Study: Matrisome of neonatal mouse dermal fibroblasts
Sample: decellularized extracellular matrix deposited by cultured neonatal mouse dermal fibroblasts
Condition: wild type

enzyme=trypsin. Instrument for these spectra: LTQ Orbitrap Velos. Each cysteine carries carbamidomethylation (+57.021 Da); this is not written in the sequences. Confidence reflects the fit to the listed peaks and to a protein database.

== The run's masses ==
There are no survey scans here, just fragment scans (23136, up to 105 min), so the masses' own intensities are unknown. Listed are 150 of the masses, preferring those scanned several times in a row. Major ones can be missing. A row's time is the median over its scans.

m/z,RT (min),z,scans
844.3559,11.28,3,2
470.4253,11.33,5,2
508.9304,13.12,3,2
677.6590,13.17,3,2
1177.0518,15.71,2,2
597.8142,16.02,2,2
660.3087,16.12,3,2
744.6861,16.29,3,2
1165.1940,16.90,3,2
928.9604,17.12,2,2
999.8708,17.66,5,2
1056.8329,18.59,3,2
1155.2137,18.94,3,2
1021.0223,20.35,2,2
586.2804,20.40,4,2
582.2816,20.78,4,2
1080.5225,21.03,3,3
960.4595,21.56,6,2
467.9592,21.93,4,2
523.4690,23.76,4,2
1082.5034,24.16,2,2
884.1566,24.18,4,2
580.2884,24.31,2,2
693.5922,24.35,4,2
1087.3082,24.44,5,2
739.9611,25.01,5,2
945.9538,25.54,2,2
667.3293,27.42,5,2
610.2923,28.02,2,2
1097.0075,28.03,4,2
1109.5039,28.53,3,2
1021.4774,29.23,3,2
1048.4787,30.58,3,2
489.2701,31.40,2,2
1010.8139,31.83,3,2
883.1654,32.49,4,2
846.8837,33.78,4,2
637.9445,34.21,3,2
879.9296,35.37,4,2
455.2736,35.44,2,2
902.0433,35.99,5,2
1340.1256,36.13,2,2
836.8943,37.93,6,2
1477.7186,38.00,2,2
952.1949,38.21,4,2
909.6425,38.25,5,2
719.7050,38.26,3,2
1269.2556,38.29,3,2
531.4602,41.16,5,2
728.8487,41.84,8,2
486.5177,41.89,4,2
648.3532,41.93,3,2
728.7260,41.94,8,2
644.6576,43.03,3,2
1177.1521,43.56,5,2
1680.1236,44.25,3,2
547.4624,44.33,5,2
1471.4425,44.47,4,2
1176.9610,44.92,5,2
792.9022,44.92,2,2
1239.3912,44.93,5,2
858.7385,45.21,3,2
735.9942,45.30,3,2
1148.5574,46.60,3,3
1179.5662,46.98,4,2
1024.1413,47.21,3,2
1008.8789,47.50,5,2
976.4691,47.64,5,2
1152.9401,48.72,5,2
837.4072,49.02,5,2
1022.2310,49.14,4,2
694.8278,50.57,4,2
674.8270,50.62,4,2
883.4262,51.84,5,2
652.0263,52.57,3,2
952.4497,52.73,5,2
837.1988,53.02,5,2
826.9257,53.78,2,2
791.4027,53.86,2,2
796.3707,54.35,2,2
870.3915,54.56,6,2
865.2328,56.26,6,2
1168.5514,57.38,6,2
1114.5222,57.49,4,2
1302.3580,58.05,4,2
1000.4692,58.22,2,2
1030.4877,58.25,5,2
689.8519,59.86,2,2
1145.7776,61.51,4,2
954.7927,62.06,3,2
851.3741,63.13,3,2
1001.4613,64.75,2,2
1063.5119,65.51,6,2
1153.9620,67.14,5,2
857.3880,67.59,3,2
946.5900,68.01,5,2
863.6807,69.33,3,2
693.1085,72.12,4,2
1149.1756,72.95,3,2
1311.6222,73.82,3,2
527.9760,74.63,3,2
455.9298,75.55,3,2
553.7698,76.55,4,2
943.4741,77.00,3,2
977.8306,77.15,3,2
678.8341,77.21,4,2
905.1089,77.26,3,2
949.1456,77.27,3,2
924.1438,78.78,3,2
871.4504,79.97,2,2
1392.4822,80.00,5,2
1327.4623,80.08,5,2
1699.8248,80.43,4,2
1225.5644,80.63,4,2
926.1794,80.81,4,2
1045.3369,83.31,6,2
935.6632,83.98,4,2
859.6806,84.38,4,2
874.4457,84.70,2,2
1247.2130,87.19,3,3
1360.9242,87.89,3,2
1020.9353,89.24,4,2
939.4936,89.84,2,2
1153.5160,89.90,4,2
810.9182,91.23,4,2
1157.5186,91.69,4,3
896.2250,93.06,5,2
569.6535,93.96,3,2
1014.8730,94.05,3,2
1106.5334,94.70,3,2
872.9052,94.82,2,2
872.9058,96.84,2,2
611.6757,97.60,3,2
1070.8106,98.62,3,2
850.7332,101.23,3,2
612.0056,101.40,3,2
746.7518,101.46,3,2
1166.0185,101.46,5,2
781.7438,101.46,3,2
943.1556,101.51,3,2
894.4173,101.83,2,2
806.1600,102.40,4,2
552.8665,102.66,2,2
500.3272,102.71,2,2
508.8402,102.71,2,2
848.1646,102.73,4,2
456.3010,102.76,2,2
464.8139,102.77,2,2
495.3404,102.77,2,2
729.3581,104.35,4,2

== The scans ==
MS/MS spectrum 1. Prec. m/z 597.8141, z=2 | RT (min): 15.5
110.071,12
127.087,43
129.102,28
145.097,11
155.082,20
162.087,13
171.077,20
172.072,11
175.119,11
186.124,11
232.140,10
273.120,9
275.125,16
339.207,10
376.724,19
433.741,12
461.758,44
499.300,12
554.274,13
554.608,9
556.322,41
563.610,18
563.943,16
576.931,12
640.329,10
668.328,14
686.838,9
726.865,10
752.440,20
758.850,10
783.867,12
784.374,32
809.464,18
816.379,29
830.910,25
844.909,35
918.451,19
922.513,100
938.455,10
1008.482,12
Likeliest peptide: SGQP[Oxidation]GPVGPAGVR (highly likely, 90%)
From: Collagen alpha-2(I) chain (Col1a2, Q01149)
Fragment annotation:
y1: 175.119
b3: 273.120
y8^2: 376.724
y10^2: 461.758
y5: 499.300
y6: 556.322
y8: 752.440
y9: 809.464
y10: 922.513

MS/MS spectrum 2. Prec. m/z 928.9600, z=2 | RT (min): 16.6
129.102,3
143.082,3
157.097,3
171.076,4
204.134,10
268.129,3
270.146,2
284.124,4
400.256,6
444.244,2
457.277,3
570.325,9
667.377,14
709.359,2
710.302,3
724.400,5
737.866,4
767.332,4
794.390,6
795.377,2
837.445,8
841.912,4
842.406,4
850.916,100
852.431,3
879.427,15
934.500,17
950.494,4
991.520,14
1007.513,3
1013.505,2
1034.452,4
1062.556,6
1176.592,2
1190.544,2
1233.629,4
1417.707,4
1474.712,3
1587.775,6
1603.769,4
Likeliest peptide: VGP[Oxidation]P[Oxidation]GPSGNAGPP[Oxidation]GPP[Oxidation]GPVGK (highly likely, 90%)
From: Collagen alpha-1(I) chain (Col1a1, P11087)
Fragment annotation:
a2: 129.102
internal GP[Oxidation]-28: 143.082
b2: 157.097
internal GP[Oxidation]: 171.076
y2: 204.134
internal P[Oxidation]GP: 268.129
b3: 270.146
internal GP[Oxidation]P[Oxidation]: 284.124
y4: 400.256
y5: 457.277
y6: 570.325
y7: 667.377
y16^2: 709.359
y8: 724.400
y17^2: 737.866
y18^2: 794.390
y9: 837.445
y19-18^2: 841.912
y19-17^2: 842.406
y19^2: 850.916
y20^2: 879.427
y10: 934.500
y11: 991.520
y12: 1062.556
y13: 1176.592
b14: 1190.544
y14: 1233.629
y16: 1417.707
y18: 1587.775

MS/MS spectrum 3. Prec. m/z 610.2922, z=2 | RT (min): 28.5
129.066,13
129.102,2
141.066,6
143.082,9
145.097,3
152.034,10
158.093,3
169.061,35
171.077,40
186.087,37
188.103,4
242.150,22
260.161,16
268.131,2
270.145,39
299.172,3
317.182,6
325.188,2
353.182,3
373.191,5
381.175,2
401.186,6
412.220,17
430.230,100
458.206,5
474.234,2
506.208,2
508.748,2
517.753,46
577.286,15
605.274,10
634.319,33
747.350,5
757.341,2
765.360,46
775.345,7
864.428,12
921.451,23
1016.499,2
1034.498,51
Likeliest peptide: GQP[Oxidation]GVMGFP[Oxidation]GP[Oxidation]K (more likely than not, 75%)
From: Collagen alpha-1(III) chain (Col3a1, P08121) (or a close relative), if the peptide is right
Fragment annotation:
y1-18: 129.102
internal P[Oxidation]G-28: 143.082
a2: 158.093
b2-17: 169.061
internal P[Oxidation]G: 171.077
b2: 186.087
y2-18: 242.150
y2: 260.161
internal P[Oxidation]GV: 270.145
y3-18: 299.172
y3: 317.182
internal P[Oxidation]GVM: 401.186
y4-18: 412.220
y4: 430.230
internal P[Oxidation]GVMG: 458.206
y10^2: 517.753
internal P[Oxidation]GVMGF: 605.274
y6: 634.319
y7: 765.360
y8: 864.428
y9: 921.451
y10: 1034.498

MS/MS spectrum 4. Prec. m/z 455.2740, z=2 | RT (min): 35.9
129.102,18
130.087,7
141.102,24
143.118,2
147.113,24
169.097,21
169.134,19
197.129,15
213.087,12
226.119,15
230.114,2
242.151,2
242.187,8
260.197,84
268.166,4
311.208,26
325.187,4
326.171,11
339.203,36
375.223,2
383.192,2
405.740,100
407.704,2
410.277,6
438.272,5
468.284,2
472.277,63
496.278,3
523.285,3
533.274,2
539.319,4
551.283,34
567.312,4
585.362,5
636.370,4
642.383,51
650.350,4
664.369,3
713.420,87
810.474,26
Likeliest peptide: VPAGLPDLK (almost certain, 99%)
From: Biglycan (Bgn, P28653)
Fragment annotation:
y1-18: 129.102
y1-17: 130.087
internal PA-28: 141.102
y1: 147.113
internal PA: 169.097
a2: 169.134
b2: 197.129
internal PD: 213.087
internal PAG: 226.119
internal AGL: 242.151
y2-18: 242.187
y2: 260.197
b3: 268.166
b4: 325.187
internal LPD: 326.171
internal PAGL: 339.203
y3: 375.223
internal GLPD: 383.192
y8^2: 405.740
a5: 410.277
b5: 438.272
y4: 472.277
internal PAGLPD: 551.283
y5: 585.362
y6: 642.383
b7: 650.350
y7: 713.420
y8: 810.474

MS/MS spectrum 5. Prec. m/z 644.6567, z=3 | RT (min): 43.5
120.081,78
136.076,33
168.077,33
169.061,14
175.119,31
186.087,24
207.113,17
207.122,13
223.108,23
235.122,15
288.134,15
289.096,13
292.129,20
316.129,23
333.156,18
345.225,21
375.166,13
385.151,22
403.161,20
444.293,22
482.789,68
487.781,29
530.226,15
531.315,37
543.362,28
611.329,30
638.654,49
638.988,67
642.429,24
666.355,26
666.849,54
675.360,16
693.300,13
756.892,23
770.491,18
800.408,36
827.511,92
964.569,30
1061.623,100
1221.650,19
Likeliest peptide: QGFSYQCPHGQVVVAVR (almost certain, 99%)
From: Dermatopontin (Dpt, Q9QZZ6)
Fragment annotation:
Imm-F: 120.081
Imm-Y: 136.076
b2-18: 168.077
b2-17: 169.061
y1: 175.119
b2: 186.087
internal QC: 289.096
internal YQ: 292.129
b3-17: 316.129
b3: 333.156
y3: 345.225
b4-17: 403.161
y4: 444.293
y9^2: 482.789
y10^2: 531.315
y5: 543.362
y11^2: 611.329
precursor-18^3: 638.654
precursor-17^3: 638.988
y6: 642.429
y12-17^2: 666.849
y12^2: 675.360
b6-18: 693.300
y13^2: 756.892
y7: 770.491
y14^2: 800.408
y8: 827.511
y9: 964.569
y10: 1061.623
y11: 1221.650

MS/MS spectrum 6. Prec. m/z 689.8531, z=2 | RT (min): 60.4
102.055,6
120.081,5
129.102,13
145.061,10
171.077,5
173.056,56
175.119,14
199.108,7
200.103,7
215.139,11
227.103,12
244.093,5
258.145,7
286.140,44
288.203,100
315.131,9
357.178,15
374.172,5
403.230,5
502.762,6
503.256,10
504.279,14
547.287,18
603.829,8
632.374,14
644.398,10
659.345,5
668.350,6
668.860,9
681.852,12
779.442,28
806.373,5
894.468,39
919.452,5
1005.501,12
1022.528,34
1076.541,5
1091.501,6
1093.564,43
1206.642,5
Likeliest peptide: [Carbamyl]-EIAQDFKTDLR (highly likely, 90%)
From: Histone H3.2 (H3c2, P84228) (or a close relative)
Fragment annotation:
Imm-E: 102.055
Imm-F: 120.081
a1: 145.061
b1: 173.056
y1: 175.119
internal AQ: 200.103
internal QD: 244.093
a2: 258.145
b2: 286.140
y2: 288.203
internal AQD: 315.131
b3: 357.178
y3: 403.230
y8-18^2: 502.762
y8-17^2: 503.256
y4: 504.279
y9^2: 547.287
y10^2: 603.829
y5: 632.374
y6: 779.442
y7: 894.468
y8-17: 1005.501
y8: 1022.528
y9-17: 1076.541
b9: 1091.501
y9: 1093.564
y10: 1206.642

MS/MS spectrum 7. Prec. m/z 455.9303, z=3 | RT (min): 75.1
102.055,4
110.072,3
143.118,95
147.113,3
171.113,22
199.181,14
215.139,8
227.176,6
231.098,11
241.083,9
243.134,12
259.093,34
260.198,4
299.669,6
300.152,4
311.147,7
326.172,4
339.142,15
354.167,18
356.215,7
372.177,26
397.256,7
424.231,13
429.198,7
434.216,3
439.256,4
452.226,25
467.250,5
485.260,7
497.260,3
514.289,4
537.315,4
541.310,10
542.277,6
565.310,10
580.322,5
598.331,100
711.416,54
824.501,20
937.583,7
Likeliest peptide: GLEELLIGGSHLK (almost certain, 99%)
From: Collagen alpha-1(VI) chain (Col6a1, Q04857)
Fragment annotation:
Imm-E: 102.055
Imm-H: 110.072
a2: 143.118
y1: 147.113
b2: 171.113
internal LL-28: 199.181
internal LE-28: 215.139
internal LL: 227.176
internal EE-28: 231.098
internal EE-18: 241.083
internal LE: 243.134
internal EE: 259.093
y2: 260.198
y6^2: 299.669
b3: 300.152
internal GGSH: 339.142
internal LEE-18: 354.167
y7^2: 356.215
internal LEE: 372.177
y3: 397.256
b4: 429.198
internal LEEL: 485.260
a5: 514.289
y5: 541.310
b5: 542.277
y6-18: 580.322
y6: 598.331
y7: 711.416
y8: 824.501
y9: 937.583

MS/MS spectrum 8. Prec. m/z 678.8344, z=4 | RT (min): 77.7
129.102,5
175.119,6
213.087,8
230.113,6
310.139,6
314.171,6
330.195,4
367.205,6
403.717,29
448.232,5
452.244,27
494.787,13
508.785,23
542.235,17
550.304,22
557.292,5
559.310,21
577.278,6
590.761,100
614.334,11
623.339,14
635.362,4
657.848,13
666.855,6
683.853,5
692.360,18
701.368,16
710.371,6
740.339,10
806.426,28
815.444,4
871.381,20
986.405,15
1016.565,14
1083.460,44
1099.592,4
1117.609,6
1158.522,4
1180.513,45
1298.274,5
Likeliest peptide: HLRLDGNPLTQSSLPPDMYECLR (almost certain, 99%)
From: Lumican (Lum, P51885)
Fragment annotation:
y1: 175.119
internal PD: 213.087
internal TQ: 230.113
internal PPD: 310.139
b7^2: 403.717
y3: 448.232
b8^2: 452.244
b9^2: 508.785
y8^2: 542.235
b10-18^2: 550.304
b10^2: 559.310
y4: 577.278
y9^2: 590.761
b11-18^2: 614.334
b11^2: 623.339
b5: 635.362
b12-18^2: 657.848
b12^2: 666.855
b13-18^2: 701.368
b13^2: 710.371
y5: 740.339
b7: 806.426
b15^2: 815.444
y6: 871.381
y7: 986.405
b9: 1016.565
y8: 1083.460
b10-18: 1099.592
b10: 1117.609
y9: 1180.513

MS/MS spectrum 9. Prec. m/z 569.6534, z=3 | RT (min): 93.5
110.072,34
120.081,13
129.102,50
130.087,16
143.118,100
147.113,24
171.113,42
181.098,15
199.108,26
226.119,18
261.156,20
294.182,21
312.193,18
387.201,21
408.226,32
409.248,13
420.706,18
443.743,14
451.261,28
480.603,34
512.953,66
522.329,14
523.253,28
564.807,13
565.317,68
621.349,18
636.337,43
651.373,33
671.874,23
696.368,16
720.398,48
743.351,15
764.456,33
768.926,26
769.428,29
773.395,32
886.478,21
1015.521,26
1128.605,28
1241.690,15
Likeliest peptide: GLPPTLLELHLDFNK (almost certain, 99%)
From: Asporin (Aspn, Q99MQ4)
Fragment annotation:
Imm-H: 110.072
Imm-F: 120.081
y1-18: 129.102
y1-17: 130.087
a2: 143.118
y1: 147.113
b2: 171.113
internal PT-18: 181.098
internal PT: 199.108
y2: 261.156
internal PTL-18: 294.182
internal PTL: 312.193
y6^2: 387.201
y3: 408.226
internal LPPT: 409.248
y7^2: 443.743
y12^3: 480.603
y13^3: 512.953
internal PPTLL: 522.329
y4: 523.253
y9^2: 564.807
y10^2: 621.349
y5: 636.337
internal PPTLLE: 651.373
y11^2: 671.874
y12^2: 720.398
y13^2: 768.926
y13^2 iso1: 769.428
y6: 773.395
y7: 886.478
y8: 1015.521
y9: 1128.605
y10: 1241.690

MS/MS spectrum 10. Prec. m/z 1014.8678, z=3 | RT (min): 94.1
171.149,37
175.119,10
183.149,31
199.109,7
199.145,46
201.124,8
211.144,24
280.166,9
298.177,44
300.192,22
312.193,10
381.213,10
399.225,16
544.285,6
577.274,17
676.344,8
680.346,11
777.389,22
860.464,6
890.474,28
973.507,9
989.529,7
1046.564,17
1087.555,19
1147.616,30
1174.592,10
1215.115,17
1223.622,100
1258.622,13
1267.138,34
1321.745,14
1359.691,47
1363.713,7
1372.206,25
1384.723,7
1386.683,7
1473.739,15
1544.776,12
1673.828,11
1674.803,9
Likeliest peptide: VVTPLSPPTNLHLEANPDTGVLTVSWER (almost certain, 99%)
From: Fibronectin (Fn1, P11276)
Fragment annotation:
a2: 171.149
y1: 175.119
internal PL-28: 183.149
internal TP: 199.109
b2: 199.145
internal VT: 201.124
internal PL: 211.144
internal VTP-18: 280.166
internal VTP: 298.177
b3: 300.192
internal TPL: 312.193
internal TPLS: 399.225
y4: 577.274
y5: 676.344
y12^2: 680.346
y6: 777.389
y7: 890.474
y9: 1046.564
y10: 1147.616
y22-17^2: 1215.115
y22^2: 1223.622
y23-17^2: 1258.622
y23^2: 1267.138
y12: 1359.691
y25^2: 1372.206
y13: 1473.739
y14: 1544.776
y15: 1673.828

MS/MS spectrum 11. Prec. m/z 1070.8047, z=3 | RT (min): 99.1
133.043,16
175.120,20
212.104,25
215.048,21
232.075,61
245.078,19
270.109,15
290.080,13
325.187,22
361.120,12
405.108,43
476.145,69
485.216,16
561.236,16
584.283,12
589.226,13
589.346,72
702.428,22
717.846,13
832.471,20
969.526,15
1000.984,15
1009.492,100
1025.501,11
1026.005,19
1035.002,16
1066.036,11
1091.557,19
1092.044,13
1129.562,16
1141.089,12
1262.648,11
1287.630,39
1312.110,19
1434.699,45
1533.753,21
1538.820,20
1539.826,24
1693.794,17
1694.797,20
Likeliest peptide: ACEDIDECSLPNICVFGTCH[Oxidation]NLPGLFR (less likely, 35%) or ACEDIDECSLPNICVFGTCHNLP[Oxidation]GLFR (less likely, 15%)
From: Fibrillin-1 (Fbn1, Q61554), if the peptide is right
Fragment annotation (top candidate):
Imm-C(cam): 133.043
y1: 175.120
internal PN: 212.104
b2: 232.075
internal ED: 245.078
internal CE: 290.080
internal LPN: 325.187
b3: 361.120
internal CED: 405.108
b4: 476.145
internal PNIC: 485.216
a5: 561.236
internal PNICV: 584.283
b5: 589.226
y5: 589.346
y6: 702.428
y12^2: 717.846
y8: 969.526
y17-17^2: 1000.984
y17^2: 1009.492
y18^2: 1066.036
y9: 1129.562
y11: 1287.630
y12: 1434.699
y13: 1533.753
y14: 1693.794
y14 iso1: 1694.797

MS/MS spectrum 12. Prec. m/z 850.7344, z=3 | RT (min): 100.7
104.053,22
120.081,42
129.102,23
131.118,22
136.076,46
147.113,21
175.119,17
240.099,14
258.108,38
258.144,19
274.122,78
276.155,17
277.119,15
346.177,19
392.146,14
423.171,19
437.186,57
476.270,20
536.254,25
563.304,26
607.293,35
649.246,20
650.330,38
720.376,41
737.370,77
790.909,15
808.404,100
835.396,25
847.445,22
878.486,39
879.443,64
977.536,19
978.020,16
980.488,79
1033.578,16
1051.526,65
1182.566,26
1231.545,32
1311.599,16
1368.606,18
Likeliest peptide: LCYVALDFEQEMATAASSSSLEK (almost certain, 99%)
From: Actin, cytoplasmic 2 (Actg1, P63260) (or a close relative)
Fragment annotation:
Imm-M: 104.053
Imm-F: 120.081
y1-18: 129.102
Imm-Y: 136.076
y1: 147.113
internal EQ-18: 240.099
internal EQ: 258.108
y2-18: 258.144
b2: 274.122
y2: 276.155
internal FE: 277.119
internal DFE: 392.146
internal CYV: 423.171
b3: 437.186
y4: 476.270
b4: 536.254
y5: 563.304
b5: 607.293
y6: 650.330
b6: 720.376
y7: 737.370
y8: 808.404
b7: 835.396
y9: 879.443
y10: 980.488
y11: 1051.526
y12: 1182.566
y13: 1311.599
b11: 1368.606

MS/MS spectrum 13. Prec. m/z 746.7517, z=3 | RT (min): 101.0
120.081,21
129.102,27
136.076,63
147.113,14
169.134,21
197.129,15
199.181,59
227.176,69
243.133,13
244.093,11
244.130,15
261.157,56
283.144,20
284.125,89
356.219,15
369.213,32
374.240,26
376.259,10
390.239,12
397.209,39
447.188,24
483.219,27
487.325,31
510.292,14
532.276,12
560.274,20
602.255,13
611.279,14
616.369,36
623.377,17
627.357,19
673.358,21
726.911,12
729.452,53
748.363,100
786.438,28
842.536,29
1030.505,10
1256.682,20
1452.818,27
Likeliest peptide: LLYPADIPVGNDQLLELLNK (almost certain, 99%)
From: Periostin (Postn, Q62009)
Fragment annotation:
y1-18: 129.102
Imm-Y: 136.076
y1: 147.113
internal PV-28: 169.134
internal PV: 197.129
a2: 199.181
b2: 227.176
internal LE: 243.133
internal DQ: 244.093
y2-17: 244.130
y2: 261.157
internal PAD: 284.125
internal LLE: 356.219
y3: 374.240
b3: 390.239
internal PADI: 397.209
internal YPAD: 447.188
internal PVGND: 483.219
y4: 487.325
internal PVGNDQ: 611.279
y5: 616.369
b6: 673.358
y13^2: 726.911
y6: 729.452
b7: 786.438
y7: 842.536
y11: 1256.682
y13: 1452.818

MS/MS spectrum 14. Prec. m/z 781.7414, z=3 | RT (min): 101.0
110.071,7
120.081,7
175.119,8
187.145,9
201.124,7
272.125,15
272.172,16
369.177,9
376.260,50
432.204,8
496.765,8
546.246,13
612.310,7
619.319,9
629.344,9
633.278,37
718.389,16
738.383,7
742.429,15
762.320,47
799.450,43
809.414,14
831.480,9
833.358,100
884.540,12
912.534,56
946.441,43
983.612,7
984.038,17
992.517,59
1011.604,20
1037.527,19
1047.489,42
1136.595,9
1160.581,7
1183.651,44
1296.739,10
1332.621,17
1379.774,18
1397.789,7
Likeliest peptide: MREVLLGIVGDLTIAESNCPR (almost certain, 99%)
From: Collagen alpha-3(VI) chain (Col6a3, E9PWQ3)
Fragment annotation:
y1: 175.119
internal VGD: 272.125
y2: 272.172
y3: 432.204
y4: 546.246
b5: 629.344
y5: 633.278
b6: 742.429
y6: 762.320
b7: 799.450
y7: 833.358
a8: 884.540
b8: 912.534
y8: 946.441
a9: 983.612
b9: 1011.604
y9: 1047.489
y10: 1160.581
b11: 1183.651
b12: 1296.739
y12: 1332.621
b13-18: 1379.774
b13: 1397.789

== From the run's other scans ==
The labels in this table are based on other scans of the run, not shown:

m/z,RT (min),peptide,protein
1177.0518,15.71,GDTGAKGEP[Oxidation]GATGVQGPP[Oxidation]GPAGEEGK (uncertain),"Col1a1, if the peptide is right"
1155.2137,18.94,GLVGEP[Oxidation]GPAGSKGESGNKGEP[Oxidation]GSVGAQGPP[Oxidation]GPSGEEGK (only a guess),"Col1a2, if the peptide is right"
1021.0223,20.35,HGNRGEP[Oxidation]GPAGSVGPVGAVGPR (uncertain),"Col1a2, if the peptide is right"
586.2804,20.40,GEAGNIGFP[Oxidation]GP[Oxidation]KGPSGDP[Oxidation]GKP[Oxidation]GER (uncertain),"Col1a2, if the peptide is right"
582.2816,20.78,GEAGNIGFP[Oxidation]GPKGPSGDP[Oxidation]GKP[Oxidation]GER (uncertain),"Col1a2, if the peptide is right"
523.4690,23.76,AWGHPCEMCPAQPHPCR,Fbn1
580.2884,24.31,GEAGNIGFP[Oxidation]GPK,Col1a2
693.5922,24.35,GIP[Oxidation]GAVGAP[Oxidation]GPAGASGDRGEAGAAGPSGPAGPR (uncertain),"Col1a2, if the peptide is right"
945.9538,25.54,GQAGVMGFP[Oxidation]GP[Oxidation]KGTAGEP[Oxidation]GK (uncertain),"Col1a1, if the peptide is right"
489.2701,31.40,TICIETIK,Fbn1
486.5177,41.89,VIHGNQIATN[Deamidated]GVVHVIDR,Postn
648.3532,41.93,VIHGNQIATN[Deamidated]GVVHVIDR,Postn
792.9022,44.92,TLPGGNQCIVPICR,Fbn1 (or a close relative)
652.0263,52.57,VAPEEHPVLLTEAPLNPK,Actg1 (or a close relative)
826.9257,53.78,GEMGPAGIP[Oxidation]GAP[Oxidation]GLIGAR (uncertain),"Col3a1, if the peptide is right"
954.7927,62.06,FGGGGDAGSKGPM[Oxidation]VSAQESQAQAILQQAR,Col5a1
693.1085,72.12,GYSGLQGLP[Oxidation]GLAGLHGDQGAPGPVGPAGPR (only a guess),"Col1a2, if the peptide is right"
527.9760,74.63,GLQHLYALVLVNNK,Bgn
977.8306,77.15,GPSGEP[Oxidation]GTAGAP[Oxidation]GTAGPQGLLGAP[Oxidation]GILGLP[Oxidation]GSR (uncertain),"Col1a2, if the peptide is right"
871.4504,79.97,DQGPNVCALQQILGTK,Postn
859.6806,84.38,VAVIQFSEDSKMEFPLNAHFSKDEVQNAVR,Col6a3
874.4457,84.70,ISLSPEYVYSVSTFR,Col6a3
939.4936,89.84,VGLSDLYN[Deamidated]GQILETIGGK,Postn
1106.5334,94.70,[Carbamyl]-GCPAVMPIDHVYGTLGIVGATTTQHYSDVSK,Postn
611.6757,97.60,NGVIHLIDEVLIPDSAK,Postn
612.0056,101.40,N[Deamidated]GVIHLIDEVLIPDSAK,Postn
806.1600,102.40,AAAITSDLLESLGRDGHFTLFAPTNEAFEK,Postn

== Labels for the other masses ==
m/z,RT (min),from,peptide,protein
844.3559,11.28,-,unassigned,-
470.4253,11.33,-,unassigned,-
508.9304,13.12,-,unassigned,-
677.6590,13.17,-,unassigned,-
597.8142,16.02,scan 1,SGQP[Oxidation]GPVGPAGVR,Col1a2
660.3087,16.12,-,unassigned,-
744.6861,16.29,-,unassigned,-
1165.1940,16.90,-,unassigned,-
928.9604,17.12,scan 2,VGP[Oxidation]P[Oxidation]GPSGNAGPP[Oxidation]GPP[Oxidation]GPVGK,Col1a1
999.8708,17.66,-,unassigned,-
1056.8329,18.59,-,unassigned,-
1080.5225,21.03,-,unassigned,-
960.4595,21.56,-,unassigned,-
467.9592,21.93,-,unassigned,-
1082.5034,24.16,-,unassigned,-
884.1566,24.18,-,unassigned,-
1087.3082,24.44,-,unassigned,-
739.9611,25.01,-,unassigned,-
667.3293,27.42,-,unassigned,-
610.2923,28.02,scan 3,GQP[Oxidation]GVMGFP[Oxidation]GP[Oxidation]K (uncertain),"Col3a1 (or a close relative), if the peptide is right"
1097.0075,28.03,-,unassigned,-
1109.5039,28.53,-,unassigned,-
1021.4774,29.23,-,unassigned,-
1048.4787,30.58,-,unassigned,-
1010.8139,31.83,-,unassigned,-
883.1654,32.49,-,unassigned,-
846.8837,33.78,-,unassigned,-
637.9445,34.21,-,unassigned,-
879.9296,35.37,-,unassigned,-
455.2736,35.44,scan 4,VPAGLPDLK,Bgn
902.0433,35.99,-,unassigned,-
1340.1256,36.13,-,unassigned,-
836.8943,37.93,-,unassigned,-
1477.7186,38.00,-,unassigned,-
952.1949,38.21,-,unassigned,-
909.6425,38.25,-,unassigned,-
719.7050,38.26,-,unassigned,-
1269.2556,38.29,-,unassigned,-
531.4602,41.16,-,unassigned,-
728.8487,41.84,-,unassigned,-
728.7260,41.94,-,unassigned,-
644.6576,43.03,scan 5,QGFSYQCPHGQVVVAVR,Dpt
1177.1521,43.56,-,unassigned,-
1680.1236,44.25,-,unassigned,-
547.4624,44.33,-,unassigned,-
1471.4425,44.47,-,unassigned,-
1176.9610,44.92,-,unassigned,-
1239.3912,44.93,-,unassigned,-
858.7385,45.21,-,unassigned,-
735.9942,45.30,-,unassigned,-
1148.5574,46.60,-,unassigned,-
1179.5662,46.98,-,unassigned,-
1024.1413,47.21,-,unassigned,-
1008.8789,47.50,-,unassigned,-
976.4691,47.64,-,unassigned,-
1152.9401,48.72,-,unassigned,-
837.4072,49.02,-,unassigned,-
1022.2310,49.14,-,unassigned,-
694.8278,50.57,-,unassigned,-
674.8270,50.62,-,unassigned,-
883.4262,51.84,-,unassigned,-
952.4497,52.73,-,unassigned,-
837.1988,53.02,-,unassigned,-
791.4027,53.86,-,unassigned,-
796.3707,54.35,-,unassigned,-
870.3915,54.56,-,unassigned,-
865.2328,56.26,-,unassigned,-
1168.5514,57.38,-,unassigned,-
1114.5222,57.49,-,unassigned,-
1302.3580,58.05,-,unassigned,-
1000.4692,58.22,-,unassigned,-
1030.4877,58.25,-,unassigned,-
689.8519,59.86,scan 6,[Carbamyl]-EIAQDFKTDLR,H3c2 (or a close relative)
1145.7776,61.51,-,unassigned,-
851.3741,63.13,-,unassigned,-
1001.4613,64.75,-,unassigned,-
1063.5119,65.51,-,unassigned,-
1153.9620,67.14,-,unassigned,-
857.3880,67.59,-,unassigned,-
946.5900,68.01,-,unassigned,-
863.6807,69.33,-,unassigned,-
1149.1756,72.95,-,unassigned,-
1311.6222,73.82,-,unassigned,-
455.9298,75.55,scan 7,GLEELLIGGSHLK,Col6a1
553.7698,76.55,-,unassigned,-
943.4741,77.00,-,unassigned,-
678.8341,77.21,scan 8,HLRLDGNPLTQSSLPPDMYECLR,Lum
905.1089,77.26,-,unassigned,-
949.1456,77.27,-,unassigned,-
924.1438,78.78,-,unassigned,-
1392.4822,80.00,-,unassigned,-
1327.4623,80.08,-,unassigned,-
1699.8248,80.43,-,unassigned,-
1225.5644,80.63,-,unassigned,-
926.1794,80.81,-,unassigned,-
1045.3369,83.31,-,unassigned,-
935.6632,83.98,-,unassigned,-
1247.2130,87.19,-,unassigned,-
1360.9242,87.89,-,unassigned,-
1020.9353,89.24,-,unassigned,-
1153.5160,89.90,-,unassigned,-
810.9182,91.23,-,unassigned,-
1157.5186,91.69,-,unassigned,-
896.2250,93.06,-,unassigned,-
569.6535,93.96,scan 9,GLPPTLLELHLDFNK,Aspn
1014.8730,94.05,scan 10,VVTPLSPPTNLHLEANPDTGVLTVSWER,Fn1
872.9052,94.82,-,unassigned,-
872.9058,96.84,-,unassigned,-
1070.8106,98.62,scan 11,ACEDIDECSLPNICVFGTCH[Oxidation]NLPGLFR (only a guess),"Fbn1, if the peptide is right"
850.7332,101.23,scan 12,LCYVALDFEQEMATAASSSSLEK,Actg1 (or a close relative)
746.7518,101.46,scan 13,LLYPADIPVGNDQLLELLNK,Postn
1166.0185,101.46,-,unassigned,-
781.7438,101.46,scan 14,MREVLLGIVGDLTIAESNCPR,Col6a3
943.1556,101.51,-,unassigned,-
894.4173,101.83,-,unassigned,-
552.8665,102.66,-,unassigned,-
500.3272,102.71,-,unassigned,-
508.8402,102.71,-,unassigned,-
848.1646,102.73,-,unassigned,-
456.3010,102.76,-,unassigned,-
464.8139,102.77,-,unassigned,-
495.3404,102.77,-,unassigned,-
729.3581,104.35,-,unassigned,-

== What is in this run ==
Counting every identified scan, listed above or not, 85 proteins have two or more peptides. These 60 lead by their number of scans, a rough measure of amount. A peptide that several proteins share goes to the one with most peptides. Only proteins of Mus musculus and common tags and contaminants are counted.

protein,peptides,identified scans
"Collagen alpha-1(I) chain (Col1a1, P11087)",69,498
"Collagen alpha-2(I) chain (Col1a2, Q01149)",65,405
"Collagen alpha-3(VI) chain (Col6a3, E9PWQ3)",132,314
"Fibrillin-1 (Fbn1, Q61554)",104,281
"Periostin (Postn, Q62009)",50,204
"Myosin-9 (Myh9, Q8VDD5)",90,149
"Collagen alpha-1(III) chain (Col3a1, P08121)",39,125
"Collagen alpha-1(XII) chain (Col12a1, Q60847)",70,101
"Collagen alpha-2(VI) chain (Col6a2, Q02788)",31,98
"Fibrillin-2 (Fbn2, Q61555)",55,95
"Collagen alpha-1(VI) chain (Col6a1, Q04857)",35,94
"Biglycan (Bgn, P28653)",22,94
"Histone H4 (H4c1, P62806)",14,82
"Fibronectin (Fn1, P11276)",50,75
"Actin, cytoplasmic 2 (Actg1, P63260)",19,58
"Lumican (Lum, P51885)",16,51
"Histone H2AX (H2ax, P27661) (or a close relative)",7,48
"Asporin (Aspn, Q99MQ4)",17,43
"Serpin H1 (Serpinh1, P19324)",18,42
"Histone H2B type 1-C/E/G (H2bc4, Q6ZWY9) (or a close relative)",5,41
"Vimentin (Vim, P20152)",25,39
"Prolargin (Prelp, Q9JK53)",18,35
"Decorin (Dcn, P28654)",16,33
"Histone H3.2 (H3c2, P84228)",7,28
"Collagen alpha-1(V) chain (Col5a1, O88207)",14,24
"Albumin (ALB, P02769, Bos taurus), a common contaminant",18,23
"Mimecan (Ogn, Q62000)",13,23
"Dermatopontin (Dpt, Q9QZZ6)",9,21
"Myosin-10 (Myh10, Q61879)",13,15
"Collagen alpha-2(V) chain (Col5a2, Q3U962)",8,14
"Myosin light polypeptide 6 (Myl6, Q60605)",10,12
"Myosin regulatory light chain 12B (Myl12b, Q3THE2)",8,11
"Galectin-3 (Lgals3, P16110)",7,11
"Fibulin-2 (Fbln2, P37889)",7,10
"Histone H1.4 (H1-4, P43274)",6,10
"Thrombospondin-1 (Thbs1, P35441)",7,8
"Core histone macro-H2A.1 (Macroh2a1, Q9QZQ8)",6,8
"EMILIN-1 (Emilin1, Q99K41)",7,7
"Prelamin-A/C (Lmna, P48678)",6,7
"Tubulin beta-5 chain (Tubb5, P99024) (or a close relative)",6,7
"Histone H2A.Z (H2az1, P0C0S6) (or a close relative)",3,7
"Microfibrillar-associated protein 2 (Mfap2, P55002)",3,7
"Staphylococcal nuclease domain-containing protein 1 (Snd1, Q78PY7)",6,6
"Barrier-to-autointegration factor (Banf1, O54962)",3,6
"Gelsolin (Gsn, P13020)",5,5
"Unconventional myosin-Ic (Myo1c, Q9WTI7)",5,5
"Collagen alpha-1(II) chain (Col2a1, P28481)",4,5
"Histone H1.5 (H1-5, P43276)",4,5
"Actin, aortic smooth muscle (Acta2, P62737) (or a close relative)",4,5
"Progranulin (Grn, P28798)",2,5
"Trifunctional enzyme subunit alpha, mitochondrial (Hadha, Q8BMS1)",4,4
"Trifunctional enzyme subunit beta, mitochondrial (Hadhb, Q99JY0)",4,4
"Stabilin-1 (Stab1, Q8R4Y4)",4,4
"Tubulin alpha-1A chain (Tuba1a, P68369) (or a close relative)",4,4
"Glycogen phosphorylase, brain form (Pygb, Q8CI94)",4,4
"Tenascin (Tnc, Q80YX1)",4,4
"Hemoglobin fetal subunit beta (P02081, Bos taurus), a common contaminant",4,4
"Protease 1 (P15636, Achromobacter lyticus), a common contaminant",4,4
"Trypsin (P00761, Sus scrofa), a common contaminant",4,4
"Heterogeneous nuclear ribonucleoprotein U (Hnrnpu, Q8VEK3)",3,4